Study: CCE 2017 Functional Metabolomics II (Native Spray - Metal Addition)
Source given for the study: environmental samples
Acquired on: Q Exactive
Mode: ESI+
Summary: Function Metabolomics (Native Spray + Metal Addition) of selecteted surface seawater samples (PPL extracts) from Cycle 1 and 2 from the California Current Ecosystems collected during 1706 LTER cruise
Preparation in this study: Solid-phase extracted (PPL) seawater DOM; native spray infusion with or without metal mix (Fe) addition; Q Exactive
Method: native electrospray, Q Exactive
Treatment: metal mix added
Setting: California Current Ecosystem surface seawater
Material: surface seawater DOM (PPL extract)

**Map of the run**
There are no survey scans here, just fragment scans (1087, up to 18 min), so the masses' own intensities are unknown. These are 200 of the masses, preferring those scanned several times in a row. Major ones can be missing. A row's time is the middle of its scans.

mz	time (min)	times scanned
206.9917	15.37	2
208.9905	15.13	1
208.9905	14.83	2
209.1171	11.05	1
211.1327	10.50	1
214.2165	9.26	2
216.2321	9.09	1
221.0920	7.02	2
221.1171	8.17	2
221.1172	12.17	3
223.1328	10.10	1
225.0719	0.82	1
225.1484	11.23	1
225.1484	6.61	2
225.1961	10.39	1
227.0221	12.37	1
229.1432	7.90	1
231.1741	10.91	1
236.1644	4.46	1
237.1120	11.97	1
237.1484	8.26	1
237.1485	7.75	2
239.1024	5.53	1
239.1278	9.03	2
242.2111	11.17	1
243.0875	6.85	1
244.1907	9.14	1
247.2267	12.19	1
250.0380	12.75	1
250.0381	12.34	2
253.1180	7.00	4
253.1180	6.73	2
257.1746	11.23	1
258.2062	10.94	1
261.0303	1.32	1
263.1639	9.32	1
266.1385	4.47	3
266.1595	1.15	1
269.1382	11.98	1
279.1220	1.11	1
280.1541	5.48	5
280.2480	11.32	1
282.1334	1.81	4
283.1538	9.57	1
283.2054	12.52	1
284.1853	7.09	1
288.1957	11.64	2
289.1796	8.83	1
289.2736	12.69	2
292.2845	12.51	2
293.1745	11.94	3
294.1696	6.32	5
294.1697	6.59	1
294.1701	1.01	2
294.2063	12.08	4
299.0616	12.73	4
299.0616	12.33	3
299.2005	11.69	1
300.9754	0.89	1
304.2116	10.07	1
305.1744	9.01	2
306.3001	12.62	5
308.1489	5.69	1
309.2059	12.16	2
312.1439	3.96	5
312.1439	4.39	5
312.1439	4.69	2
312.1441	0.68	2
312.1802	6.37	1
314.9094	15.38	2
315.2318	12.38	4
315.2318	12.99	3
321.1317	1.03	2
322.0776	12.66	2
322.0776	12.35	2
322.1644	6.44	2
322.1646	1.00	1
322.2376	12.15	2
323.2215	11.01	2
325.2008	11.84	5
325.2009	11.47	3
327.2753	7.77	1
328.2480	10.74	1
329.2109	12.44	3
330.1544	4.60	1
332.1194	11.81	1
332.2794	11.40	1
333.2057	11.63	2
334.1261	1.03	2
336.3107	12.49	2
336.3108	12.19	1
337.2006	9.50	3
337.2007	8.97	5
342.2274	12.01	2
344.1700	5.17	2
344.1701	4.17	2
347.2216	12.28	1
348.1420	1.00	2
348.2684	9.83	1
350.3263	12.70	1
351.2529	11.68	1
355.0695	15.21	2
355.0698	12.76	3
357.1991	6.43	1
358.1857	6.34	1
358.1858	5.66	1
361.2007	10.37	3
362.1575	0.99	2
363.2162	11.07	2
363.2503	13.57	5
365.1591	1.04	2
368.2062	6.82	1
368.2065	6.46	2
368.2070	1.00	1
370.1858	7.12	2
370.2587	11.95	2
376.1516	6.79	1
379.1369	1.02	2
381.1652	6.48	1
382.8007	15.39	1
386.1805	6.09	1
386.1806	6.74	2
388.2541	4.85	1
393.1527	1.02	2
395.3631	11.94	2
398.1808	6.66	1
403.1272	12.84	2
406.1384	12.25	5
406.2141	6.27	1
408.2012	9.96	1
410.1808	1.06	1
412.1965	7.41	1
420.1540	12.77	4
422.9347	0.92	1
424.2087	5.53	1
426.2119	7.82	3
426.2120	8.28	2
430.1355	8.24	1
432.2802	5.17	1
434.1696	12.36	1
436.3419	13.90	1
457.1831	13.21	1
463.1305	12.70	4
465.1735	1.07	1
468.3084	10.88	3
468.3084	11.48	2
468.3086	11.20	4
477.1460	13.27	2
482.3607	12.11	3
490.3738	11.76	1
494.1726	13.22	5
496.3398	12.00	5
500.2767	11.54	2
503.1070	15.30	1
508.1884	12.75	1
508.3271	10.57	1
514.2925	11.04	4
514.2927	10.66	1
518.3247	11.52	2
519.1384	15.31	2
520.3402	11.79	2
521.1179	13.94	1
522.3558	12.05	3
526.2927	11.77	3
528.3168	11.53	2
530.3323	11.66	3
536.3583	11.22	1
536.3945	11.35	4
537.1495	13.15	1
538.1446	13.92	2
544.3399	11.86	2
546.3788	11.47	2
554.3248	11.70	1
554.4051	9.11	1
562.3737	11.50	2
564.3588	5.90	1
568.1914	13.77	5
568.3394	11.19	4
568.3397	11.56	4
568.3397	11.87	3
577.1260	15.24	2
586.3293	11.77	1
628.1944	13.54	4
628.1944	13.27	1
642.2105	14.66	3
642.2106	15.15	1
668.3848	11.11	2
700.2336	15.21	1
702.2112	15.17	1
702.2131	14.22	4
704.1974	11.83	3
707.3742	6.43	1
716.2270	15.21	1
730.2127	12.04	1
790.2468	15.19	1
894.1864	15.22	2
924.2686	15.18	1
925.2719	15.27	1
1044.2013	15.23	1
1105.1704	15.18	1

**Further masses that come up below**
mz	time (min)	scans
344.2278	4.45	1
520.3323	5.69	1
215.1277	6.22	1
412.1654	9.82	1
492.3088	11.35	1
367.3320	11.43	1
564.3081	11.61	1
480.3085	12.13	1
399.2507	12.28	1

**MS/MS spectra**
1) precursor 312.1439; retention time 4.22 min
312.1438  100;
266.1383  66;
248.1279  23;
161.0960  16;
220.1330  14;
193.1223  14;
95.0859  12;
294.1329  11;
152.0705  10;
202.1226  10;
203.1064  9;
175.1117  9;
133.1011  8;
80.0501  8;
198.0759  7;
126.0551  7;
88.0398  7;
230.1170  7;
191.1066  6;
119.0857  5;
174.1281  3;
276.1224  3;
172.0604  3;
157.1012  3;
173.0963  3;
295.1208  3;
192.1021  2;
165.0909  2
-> Losses from the precursor: CH2O2 to 266.1383, CH2O2 + H2O to 248.1279. Tentatively Domoic acid, CC(=CC=CC(C)C(=O)O)C1CNC(C(=O)O)C1CC(=O)O (C15H21NO6, [M+H]+).

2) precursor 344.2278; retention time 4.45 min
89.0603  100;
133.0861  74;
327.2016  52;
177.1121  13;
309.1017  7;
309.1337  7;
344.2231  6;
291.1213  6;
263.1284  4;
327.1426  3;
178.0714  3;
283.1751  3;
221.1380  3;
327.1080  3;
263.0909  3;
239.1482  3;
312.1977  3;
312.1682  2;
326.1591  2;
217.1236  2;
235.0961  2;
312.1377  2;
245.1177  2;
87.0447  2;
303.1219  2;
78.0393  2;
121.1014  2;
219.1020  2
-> Losses from the precursor: NH3 to 327.2016. Assigned ions: 133.0861 C6H13O3+, 89.0603 C4H9O2+. [M+NH4]+ of C14H30O8; probably heptaethylene glycol, OCCOCCOCCOCCOCCOCCOCCO or a near isomer.
Ranked candidates for C14H30O8 [M+NH4]+: heptaethylene glycol, OCCOCCOCCOCCOCCOCCOCCO (0.14); something else (0.86)

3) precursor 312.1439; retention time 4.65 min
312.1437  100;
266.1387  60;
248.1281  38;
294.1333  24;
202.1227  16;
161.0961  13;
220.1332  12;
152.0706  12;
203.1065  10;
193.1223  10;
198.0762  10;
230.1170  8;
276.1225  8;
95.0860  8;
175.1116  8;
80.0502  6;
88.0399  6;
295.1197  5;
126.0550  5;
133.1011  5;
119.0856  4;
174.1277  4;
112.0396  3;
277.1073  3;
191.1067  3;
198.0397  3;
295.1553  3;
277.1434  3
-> 3-Pyrrolidineacetic acid, 2-carboxy-4-[(1Z,3E,5R)-5-carboxy-1-methyl-1,3-hexadien-1-yl]-, (2S,3S,4S)-, C15H21NO6, [M+H]+, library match (level 2). SMILES OC(=O)C1NCC(C(C)=CC=CC(C)C(=O)O)C1CC(=O)O No standard was run, so an isomer is possible. Belongs to Organic acids and derivatives > Carboxylic acids and derivatives.

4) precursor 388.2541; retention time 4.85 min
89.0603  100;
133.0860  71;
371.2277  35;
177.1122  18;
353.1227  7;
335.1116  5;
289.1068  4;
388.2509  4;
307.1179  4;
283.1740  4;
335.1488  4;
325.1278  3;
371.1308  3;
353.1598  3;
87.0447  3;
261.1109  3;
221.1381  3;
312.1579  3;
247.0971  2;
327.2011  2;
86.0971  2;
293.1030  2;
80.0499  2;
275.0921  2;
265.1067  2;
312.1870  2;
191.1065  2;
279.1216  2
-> [M+NH4]+ of C16H34O9, probably Octaethylene glycol, OCCOCCOCCOCCOCCOCCOCCOCCO. Class: Organooxygen compounds.
Ranked candidates for C16H34O9 [M+NH4]+: Octaethylene glycol, OCCOCCOCCOCCOCCOCCOCCOCCO (0.88); something else (0.12)

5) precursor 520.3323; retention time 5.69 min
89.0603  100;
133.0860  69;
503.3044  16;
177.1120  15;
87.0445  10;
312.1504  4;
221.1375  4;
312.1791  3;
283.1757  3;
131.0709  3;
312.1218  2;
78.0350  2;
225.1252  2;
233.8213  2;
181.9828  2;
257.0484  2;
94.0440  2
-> Putatively undecaethylene glycol (C22H46O12, [M+NH4]+): OCCOCCOCCOCCOCCOCCOCCOCCOCCOCCOCCO. Compound class: Organic oxygen compounds > Organooxygen compounds.

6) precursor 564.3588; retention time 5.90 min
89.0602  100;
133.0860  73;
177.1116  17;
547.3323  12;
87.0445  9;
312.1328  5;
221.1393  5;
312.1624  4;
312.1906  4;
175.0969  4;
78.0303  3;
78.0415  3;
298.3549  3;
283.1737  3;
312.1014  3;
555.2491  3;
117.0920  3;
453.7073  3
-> Best structure, with high confidence: dodecaethylene glycol, OCCOCCOCCOCCOCCOCCOCCOCCOCCOCCOCCOCCO (C24H50O13, [M+NH4]+).
Ranked candidates for C24H50O13 [M+NH4]+: dodecaethylene glycol, OCCOCCOCCOCCOCCOCCOCCOCCOCCOCCOCCOCCO (0.96); something else (0.04)

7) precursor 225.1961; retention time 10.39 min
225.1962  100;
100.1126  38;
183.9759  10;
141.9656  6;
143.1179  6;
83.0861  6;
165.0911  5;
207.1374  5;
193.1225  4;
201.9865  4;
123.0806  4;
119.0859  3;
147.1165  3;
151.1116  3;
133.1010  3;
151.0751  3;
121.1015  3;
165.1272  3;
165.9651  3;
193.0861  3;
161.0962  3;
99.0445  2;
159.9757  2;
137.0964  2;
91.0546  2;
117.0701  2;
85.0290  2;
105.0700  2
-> Tentatively Dicyclohexylurea, O=C(NC1CCCCC1)NC1CCCCC1 (C13H24N2O, [M+H]+). A better scan would help confirm this.
Ranked candidates for C13H24N2O [M+H]+: Dicyclohexylurea, O=C(NC1CCCCC1)NC1CCCCC1 (0.54); something else (0.46)

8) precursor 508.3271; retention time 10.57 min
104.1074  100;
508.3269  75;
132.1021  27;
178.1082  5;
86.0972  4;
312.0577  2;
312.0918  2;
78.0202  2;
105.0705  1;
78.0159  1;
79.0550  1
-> Assigned ions: 178.1082 C7H16NO4+, 132.1021 C6H14NO2+, 104.1074 C5H14NO+, 86.0972 C5H12N+. [M+H]+ of C28H45NO7; probably CCC=CCC=CCC=CCC=CCC=CCC(=O)OCC(O)COC(OCC[N+](C)(C)C)C(=O)[O-] or a near isomer.

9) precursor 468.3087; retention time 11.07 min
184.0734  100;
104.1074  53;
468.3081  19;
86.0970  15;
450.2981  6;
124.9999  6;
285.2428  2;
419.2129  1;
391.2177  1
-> Fragments: 184.0734 C5H15NO4P+, 104.1074 C5H14NO+, 86.0970 C5H12N+. [M+H]+ of LPC 14:0, C22H46NO7P (rule-based lipid annotation).

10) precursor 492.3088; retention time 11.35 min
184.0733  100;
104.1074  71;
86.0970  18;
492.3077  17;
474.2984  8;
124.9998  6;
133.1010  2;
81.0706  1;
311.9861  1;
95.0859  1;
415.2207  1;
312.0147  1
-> LPC 16:2, C24H46NO7P, [M+H]+; lysophosphatidylcholine by its class-specific fragments. The chain is known only by its carbons and double bonds.

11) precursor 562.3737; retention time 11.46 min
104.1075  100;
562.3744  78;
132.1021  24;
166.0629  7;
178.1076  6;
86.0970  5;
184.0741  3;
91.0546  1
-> Tentatively LDGCC 22:6, CCC=CCC=CCC=CCC=CCC=CCC=CCCC(=O)OCC(O)COC(OCC[N+](C)(C)C)C(=O)[O-] or a related isomer (C32H51NO7, [M+H]+).

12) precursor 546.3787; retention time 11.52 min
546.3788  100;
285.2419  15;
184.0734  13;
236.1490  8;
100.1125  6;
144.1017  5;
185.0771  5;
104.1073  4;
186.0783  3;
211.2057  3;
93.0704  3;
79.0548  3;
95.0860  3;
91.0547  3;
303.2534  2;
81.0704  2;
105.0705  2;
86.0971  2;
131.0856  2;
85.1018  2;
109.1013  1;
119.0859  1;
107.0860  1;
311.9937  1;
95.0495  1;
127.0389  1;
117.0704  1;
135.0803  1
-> Level 3: LDGTS 22:6 | C32H51NO6 | [M+H]+.

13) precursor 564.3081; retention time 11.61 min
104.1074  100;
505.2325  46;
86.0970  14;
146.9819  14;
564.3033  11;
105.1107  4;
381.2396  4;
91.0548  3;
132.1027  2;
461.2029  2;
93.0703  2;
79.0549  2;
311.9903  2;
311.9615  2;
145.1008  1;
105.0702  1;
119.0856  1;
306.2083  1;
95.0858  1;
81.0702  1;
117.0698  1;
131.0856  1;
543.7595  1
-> Peaks explained: 146.9819 C2H5NaO4P+, 104.1074 C5H14NO+, 86.0970 C5H12N+. A weak lead: LPC 20:5, C28H48NO7P, [M+Na]+.

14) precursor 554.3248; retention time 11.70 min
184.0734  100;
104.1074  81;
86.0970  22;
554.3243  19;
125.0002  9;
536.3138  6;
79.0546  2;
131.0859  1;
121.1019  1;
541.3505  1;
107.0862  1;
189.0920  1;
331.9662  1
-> Level 3: LPC 21:6 | C29H48NO7P | [M+H]+.

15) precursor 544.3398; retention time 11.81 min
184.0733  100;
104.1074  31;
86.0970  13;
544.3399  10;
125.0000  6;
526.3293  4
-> Assigned ions: 184.0733 C5H15NO4P+, 104.1074 C5H14NO+. [M+H]+ of LPC 20:4, C28H50NO7P (rule-based lipid annotation). Double-bond position and branching are not determined.

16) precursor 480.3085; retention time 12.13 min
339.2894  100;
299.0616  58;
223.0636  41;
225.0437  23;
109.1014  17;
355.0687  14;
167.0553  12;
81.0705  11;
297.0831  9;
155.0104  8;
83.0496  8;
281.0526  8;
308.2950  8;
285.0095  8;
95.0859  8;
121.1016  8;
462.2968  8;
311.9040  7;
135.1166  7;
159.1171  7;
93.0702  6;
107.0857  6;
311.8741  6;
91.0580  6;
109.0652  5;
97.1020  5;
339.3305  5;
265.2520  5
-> Fragments: 339.2894 C21H39O3+, 308.2950 C20H38NO+, 155.0104 C3H8O5P+, 109.1014 C8H13+, 83.0496 C5H7O+, 81.0705 C6H9+. [M+H]+ of LPE 18:1, C23H46NO7P (rule-based lipid annotation).

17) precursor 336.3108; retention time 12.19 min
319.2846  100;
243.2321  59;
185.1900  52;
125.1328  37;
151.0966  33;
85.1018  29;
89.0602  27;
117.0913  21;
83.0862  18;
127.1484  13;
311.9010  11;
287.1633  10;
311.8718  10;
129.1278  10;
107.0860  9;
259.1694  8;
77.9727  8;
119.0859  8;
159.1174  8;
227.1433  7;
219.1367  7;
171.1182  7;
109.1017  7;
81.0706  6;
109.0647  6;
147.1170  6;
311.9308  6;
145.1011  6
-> Losses from the precursor: NH3 to 319.2846. Fragment formulas: 319.2846 C18H39O4+, 243.2321 C15H31O2+, 151.0966 C6H15O4+, 125.1328 C9H17+, 117.0913 C6H13O2+, 85.1018 C6H13+. Tentatively 2-[2-[2-(6-methylundecoxy)ethoxy]ethoxy]ethanol, CCCCCC(C)CCCCCOCCOCCOCCO or a related isomer (C18H38O4, [M+NH4]+). Class: Organooxygen compounds.

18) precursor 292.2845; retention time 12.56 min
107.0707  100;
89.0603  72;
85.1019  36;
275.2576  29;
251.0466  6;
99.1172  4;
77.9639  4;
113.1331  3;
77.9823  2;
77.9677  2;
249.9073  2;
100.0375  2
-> Assigned ions: 107.0707 C4H11O3+, 85.1019 C6H13+. Tentatively 2-(2-dodecoxyethoxy)ethanol, CCCCCCCCCCCCOCCOCCO or a related isomer (C16H34O3, [M+NH4]+).

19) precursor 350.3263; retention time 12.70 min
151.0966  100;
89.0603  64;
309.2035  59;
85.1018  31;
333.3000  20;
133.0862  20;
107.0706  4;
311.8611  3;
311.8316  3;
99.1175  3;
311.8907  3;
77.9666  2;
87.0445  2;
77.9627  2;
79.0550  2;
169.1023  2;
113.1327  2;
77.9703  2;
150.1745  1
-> Losses from the precursor: NH3 to 333.3000. Tentatively 2-[2-(2-tridecoxyethoxy)ethoxy]ethanol, CCCCCCCCCCCCCOCCOCCOCCO or a related isomer (C19H40O4, [M+NH4]+). Class: Organooxygen compounds.

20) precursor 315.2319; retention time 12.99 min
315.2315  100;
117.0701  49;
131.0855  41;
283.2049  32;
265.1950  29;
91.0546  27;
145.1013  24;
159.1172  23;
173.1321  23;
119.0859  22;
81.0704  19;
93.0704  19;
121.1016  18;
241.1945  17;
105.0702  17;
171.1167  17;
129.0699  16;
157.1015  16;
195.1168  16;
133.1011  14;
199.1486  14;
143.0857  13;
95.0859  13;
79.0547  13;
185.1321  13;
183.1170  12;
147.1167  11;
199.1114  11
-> A weak lead: FA 20:5;O methyl ester, C21H32O3, [M+H-H2O]+.

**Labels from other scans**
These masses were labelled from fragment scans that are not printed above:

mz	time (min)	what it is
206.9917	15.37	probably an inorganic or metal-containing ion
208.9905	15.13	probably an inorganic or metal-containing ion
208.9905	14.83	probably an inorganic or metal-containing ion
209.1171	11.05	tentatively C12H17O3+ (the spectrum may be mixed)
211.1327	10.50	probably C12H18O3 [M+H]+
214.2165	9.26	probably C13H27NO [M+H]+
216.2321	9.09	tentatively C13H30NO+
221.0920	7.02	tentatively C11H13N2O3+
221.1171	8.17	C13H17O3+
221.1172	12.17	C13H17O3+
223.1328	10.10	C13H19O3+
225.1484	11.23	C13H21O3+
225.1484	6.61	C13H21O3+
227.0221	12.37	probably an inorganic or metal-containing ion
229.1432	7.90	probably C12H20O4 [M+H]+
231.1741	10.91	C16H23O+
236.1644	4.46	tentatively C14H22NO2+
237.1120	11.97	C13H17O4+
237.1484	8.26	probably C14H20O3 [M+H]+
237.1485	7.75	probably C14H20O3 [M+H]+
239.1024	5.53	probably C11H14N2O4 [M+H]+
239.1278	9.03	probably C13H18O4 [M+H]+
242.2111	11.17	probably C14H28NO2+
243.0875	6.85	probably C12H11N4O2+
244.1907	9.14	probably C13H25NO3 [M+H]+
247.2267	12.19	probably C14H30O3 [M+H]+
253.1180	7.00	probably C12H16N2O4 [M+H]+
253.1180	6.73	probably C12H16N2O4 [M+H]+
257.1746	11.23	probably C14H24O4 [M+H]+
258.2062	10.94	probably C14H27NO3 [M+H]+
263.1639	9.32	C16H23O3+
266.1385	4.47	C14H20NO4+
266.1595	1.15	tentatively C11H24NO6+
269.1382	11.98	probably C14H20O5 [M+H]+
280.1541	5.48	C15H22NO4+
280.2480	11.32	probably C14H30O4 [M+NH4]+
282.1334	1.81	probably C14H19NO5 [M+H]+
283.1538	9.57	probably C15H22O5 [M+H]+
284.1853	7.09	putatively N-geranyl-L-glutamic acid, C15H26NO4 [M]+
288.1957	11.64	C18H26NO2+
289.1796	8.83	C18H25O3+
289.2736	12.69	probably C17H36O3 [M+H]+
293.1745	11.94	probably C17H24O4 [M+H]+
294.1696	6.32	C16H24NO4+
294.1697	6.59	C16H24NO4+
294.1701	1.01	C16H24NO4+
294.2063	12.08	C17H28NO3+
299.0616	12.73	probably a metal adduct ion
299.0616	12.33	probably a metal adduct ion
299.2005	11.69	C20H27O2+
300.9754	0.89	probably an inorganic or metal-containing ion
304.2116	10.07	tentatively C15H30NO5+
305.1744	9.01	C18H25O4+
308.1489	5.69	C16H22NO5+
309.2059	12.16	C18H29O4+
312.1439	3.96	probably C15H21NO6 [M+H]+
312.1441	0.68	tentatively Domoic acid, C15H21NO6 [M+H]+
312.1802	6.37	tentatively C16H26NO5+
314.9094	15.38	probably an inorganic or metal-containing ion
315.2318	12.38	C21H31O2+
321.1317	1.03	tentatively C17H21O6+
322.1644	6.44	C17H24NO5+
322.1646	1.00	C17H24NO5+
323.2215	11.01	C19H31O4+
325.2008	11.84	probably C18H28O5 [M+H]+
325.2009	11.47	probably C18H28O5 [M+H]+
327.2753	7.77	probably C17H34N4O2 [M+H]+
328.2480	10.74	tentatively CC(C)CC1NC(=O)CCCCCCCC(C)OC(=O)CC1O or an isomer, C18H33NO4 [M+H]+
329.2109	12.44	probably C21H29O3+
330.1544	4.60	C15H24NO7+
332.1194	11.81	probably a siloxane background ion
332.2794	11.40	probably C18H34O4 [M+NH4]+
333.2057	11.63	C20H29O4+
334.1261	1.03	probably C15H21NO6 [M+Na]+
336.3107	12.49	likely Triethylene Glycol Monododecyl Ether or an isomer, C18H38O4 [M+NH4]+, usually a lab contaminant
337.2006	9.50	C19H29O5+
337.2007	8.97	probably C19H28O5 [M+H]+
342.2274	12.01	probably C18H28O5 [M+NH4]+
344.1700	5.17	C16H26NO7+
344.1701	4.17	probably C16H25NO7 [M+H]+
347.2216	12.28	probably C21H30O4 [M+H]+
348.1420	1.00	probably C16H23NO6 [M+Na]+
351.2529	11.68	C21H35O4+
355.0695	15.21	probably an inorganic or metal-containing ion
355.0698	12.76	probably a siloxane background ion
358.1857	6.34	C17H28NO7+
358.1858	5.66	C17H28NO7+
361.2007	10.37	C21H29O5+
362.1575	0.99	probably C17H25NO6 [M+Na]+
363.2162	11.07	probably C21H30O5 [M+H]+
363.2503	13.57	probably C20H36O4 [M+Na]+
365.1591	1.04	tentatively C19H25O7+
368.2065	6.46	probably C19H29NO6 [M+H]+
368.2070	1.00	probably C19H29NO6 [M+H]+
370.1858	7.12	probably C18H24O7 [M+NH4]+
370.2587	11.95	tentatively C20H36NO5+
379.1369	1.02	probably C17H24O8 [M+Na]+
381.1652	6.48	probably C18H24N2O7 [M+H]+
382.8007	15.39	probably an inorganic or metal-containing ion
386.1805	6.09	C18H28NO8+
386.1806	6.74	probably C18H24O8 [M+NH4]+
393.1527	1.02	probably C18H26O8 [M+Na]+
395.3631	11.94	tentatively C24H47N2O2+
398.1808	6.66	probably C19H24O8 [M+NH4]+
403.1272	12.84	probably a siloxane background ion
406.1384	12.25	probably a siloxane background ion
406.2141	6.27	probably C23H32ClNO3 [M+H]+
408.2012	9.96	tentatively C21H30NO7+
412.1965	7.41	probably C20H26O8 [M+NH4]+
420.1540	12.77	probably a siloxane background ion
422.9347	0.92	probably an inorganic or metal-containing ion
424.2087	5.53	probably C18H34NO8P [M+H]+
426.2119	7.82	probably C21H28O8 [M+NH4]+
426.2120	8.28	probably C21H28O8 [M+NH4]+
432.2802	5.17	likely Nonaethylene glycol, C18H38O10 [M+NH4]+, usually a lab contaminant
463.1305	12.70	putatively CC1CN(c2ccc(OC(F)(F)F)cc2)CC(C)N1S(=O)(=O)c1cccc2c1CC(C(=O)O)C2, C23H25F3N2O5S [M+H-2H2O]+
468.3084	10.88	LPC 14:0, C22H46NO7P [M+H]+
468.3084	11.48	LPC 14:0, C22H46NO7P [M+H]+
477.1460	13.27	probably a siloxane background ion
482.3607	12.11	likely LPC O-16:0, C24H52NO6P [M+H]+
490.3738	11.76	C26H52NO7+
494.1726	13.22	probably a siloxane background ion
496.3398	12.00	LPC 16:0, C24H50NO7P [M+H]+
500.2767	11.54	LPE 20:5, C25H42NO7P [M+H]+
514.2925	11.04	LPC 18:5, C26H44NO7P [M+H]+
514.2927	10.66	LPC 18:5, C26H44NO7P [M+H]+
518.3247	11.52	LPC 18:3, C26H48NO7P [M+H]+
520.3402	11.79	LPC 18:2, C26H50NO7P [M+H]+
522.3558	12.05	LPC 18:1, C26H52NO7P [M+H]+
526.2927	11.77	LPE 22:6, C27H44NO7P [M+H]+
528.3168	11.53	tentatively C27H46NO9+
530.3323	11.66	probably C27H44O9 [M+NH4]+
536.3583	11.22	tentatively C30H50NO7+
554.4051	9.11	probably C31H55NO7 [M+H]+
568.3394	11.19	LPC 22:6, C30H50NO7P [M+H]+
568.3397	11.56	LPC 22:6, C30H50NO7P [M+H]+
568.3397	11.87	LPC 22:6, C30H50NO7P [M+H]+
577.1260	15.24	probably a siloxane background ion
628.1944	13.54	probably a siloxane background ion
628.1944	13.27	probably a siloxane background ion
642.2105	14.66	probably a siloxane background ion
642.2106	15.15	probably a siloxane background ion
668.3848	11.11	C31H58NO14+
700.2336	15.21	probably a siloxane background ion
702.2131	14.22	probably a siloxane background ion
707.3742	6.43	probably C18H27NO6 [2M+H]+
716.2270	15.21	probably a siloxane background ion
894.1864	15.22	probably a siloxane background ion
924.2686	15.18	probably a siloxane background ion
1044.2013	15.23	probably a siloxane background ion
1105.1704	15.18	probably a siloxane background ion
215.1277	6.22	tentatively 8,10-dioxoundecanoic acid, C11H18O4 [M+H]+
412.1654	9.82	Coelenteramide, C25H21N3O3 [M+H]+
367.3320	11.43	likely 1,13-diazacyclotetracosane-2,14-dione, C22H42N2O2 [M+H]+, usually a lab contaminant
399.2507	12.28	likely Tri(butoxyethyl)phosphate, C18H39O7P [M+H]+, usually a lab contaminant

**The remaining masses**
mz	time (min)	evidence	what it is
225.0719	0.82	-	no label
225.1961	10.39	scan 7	tentatively Dicyclohexylurea, C13H24N2O [M+H]+, usually a lab contaminant
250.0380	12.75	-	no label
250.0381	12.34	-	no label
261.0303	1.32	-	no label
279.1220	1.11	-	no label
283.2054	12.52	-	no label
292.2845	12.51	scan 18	tentatively 2-(2-dodecoxyethoxy)ethanol or an isomer, C16H34O3 [M+NH4]+, usually a lab contaminant
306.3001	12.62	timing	probably [M+NH4]+ of the molecule that gives 289.2736 (C17H36O3)
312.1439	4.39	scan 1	tentatively Domoic acid, C15H21NO6 [M+H]+
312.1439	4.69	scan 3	putatively 3-Pyrrolidineacetic acid, 2-carboxy-4-[(1Z,3E,5R)-5-carboxy-1-methyl-1,3-hexadien-1-yl]-, (2S,3S,4S)-, C15H21NO6 [M+H]+
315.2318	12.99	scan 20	tentatively FA 20:5;O methyl ester, C21H32O3 [M+H-H2O]+
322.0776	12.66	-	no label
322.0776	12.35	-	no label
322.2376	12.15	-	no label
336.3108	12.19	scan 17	tentatively 2-[2-[2-(6-methylundecoxy)ethoxy]ethoxy]ethanol or an isomer, C18H38O4 [M+NH4]+, usually a lab contaminant
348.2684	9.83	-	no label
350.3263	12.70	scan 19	tentatively 2-[2-(2-tridecoxyethoxy)ethoxy]ethanol or an isomer, C19H40O4 [M+NH4]+, usually a lab contaminant
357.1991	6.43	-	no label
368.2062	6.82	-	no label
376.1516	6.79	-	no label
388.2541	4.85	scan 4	likely Octaethylene glycol, C16H34O9 [M+NH4]+, usually a lab contaminant
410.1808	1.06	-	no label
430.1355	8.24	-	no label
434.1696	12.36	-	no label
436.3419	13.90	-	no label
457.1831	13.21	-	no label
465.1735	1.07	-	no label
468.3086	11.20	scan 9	LPC 14:0, C22H46NO7P [M+H]+
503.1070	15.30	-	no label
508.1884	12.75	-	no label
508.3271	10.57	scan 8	likely CCC=CCC=CCC=CCC=CCC=CCC(=O)OCC(O)COC(OCC[N+](C)(C)C)C(=O)[O-] or an isomer, C28H45NO7 [M+H]+
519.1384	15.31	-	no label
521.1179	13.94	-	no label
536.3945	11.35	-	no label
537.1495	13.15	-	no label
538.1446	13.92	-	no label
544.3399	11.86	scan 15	LPC 20:4, C28H50NO7P [M+H]+
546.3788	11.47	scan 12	LDGTS 22:6, C32H51NO6 [M+H]+
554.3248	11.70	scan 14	LPC 21:6, C29H48NO7P [M+H]+
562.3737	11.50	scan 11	tentatively LDGCC 22:6 or an isomer, C32H51NO7 [M+H]+
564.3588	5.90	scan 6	dodecaethylene glycol, C24H50O13 [M+NH4]+, usually a lab contaminant
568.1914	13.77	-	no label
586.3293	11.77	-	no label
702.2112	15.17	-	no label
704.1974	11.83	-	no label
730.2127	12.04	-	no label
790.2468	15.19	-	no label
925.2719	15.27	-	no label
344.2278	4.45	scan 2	likely heptaethylene glycol or an isomer, C14H30O8 [M+NH4]+, usually a lab contaminant
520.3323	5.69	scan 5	putatively undecaethylene glycol, C22H46O12 [M+NH4]+, usually a lab contaminant
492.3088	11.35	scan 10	LPC 16:2, C24H46NO7P [M+H]+
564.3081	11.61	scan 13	tentatively LPC 20:5, C28H48NO7P [M+Na]+
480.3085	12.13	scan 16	LPE 18:1, C23H46NO7P [M+H]+

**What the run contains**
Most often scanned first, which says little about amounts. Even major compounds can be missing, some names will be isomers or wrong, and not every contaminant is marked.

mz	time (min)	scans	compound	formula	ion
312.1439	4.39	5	tentatively Domoic acid	C15H21NO6	[M+H]+
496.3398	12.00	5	LPC 16:0	C24H50NO7P	[M+H]+
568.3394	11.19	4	LPC 22:6	C30H50NO7P	[M+H]+
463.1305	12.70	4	putatively CC1CN(c2ccc(OC(F)(F)F)cc2)CC(C)N1S(=O)(=O)c1cccc2c1CC(C(=O)O)C2	C23H25F3N2O5S	[M+H-2H2O]+
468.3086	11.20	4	LPC 14:0	C22H46NO7P	[M+H]+
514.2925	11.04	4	LPC 18:5	C26H44NO7P	[M+H]+
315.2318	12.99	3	tentatively FA 20:5;O methyl ester	C21H32O3	[M+H-H2O]+
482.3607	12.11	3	likely LPC O-16:0	C24H52NO6P	[M+H]+
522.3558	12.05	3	LPC 18:1	C26H52NO7P	[M+H]+
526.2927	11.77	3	LPE 22:6	C27H44NO7P	[M+H]+
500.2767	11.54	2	LPE 20:5	C25H42NO7P	[M+H]+
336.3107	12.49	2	likely Triethylene Glycol Monododecyl Ether or an isomer, usually a lab contaminant	C18H38O4	[M+NH4]+
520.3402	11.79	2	LPC 18:2	C26H50NO7P	[M+H]+
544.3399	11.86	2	LPC 20:4	C28H50NO7P	[M+H]+
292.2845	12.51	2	tentatively 2-(2-dodecoxyethoxy)ethanol or an isomer, usually a lab contaminant	C16H34O3	[M+NH4]+
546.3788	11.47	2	LDGTS 22:6	C32H51NO6	[M+H]+
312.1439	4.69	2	putatively 3-Pyrrolidineacetic acid, 2-carboxy-4-[(1Z,3E,5R)-5-carboxy-1-methyl-1,3-hexadien-1-yl]-, (2S,3S,4S)-	C15H21NO6	[M+H]+
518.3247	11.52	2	LPC 18:3	C26H48NO7P	[M+H]+
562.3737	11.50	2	tentatively LDGCC 22:6 or an isomer	C32H51NO7	[M+H]+
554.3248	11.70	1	LPC 21:6	C29H48NO7P	[M+H]+
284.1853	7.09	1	putatively N-geranyl-L-glutamic acid	C15H26NO4	[M]+
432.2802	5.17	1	likely Nonaethylene glycol, usually a lab contaminant	C18H38O10	[M+NH4]+
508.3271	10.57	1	likely CCC=CCC=CCC=CCC=CCC=CCC(=O)OCC(O)COC(OCC[N+](C)(C)C)C(=O)[O-] or an isomer	C28H45NO7	[M+H]+
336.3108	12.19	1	tentatively 2-[2-[2-(6-methylundecoxy)ethoxy]ethoxy]ethanol or an isomer, usually a lab contaminant	C18H38O4	[M+NH4]+
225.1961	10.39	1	tentatively Dicyclohexylurea, usually a lab contaminant	C13H24N2O	[M+H]+
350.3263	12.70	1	tentatively 2-[2-(2-tridecoxyethoxy)ethoxy]ethanol or an isomer, usually a lab contaminant	C19H40O4	[M+NH4]+
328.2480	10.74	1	tentatively CC(C)CC1NC(=O)CCCCCCCC(C)OC(=O)CC1O or an isomer	C18H33NO4	[M+H]+
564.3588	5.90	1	dodecaethylene glycol, usually a lab contaminant	C24H50O13	[M+NH4]+
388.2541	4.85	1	likely Octaethylene glycol, usually a lab contaminant	C16H34O9	[M+NH4]+
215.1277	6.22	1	tentatively 8,10-dioxoundecanoic acid	C11H18O4	[M+H]+
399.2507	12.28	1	likely Tri(butoxyethyl)phosphate, usually a lab contaminant	C18H39O7P	[M+H]+
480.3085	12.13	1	LPE 18:1	C23H46NO7P	[M+H]+
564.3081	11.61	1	tentatively LPC 20:5	C28H48NO7P	[M+Na]+
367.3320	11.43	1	likely 1,13-diazacyclotetracosane-2,14-dione, usually a lab contaminant	C22H42N2O2	[M+H]+
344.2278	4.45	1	likely heptaethylene glycol or an isomer, usually a lab contaminant	C14H30O8	[M+NH4]+
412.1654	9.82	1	Coelenteramide	C25H21N3O3	[M+H]+
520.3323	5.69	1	putatively undecaethylene glycol, usually a lab contaminant	C22H46O12	[M+NH4]+
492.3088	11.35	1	LPC 16:2	C24H46NO7P	[M+H]+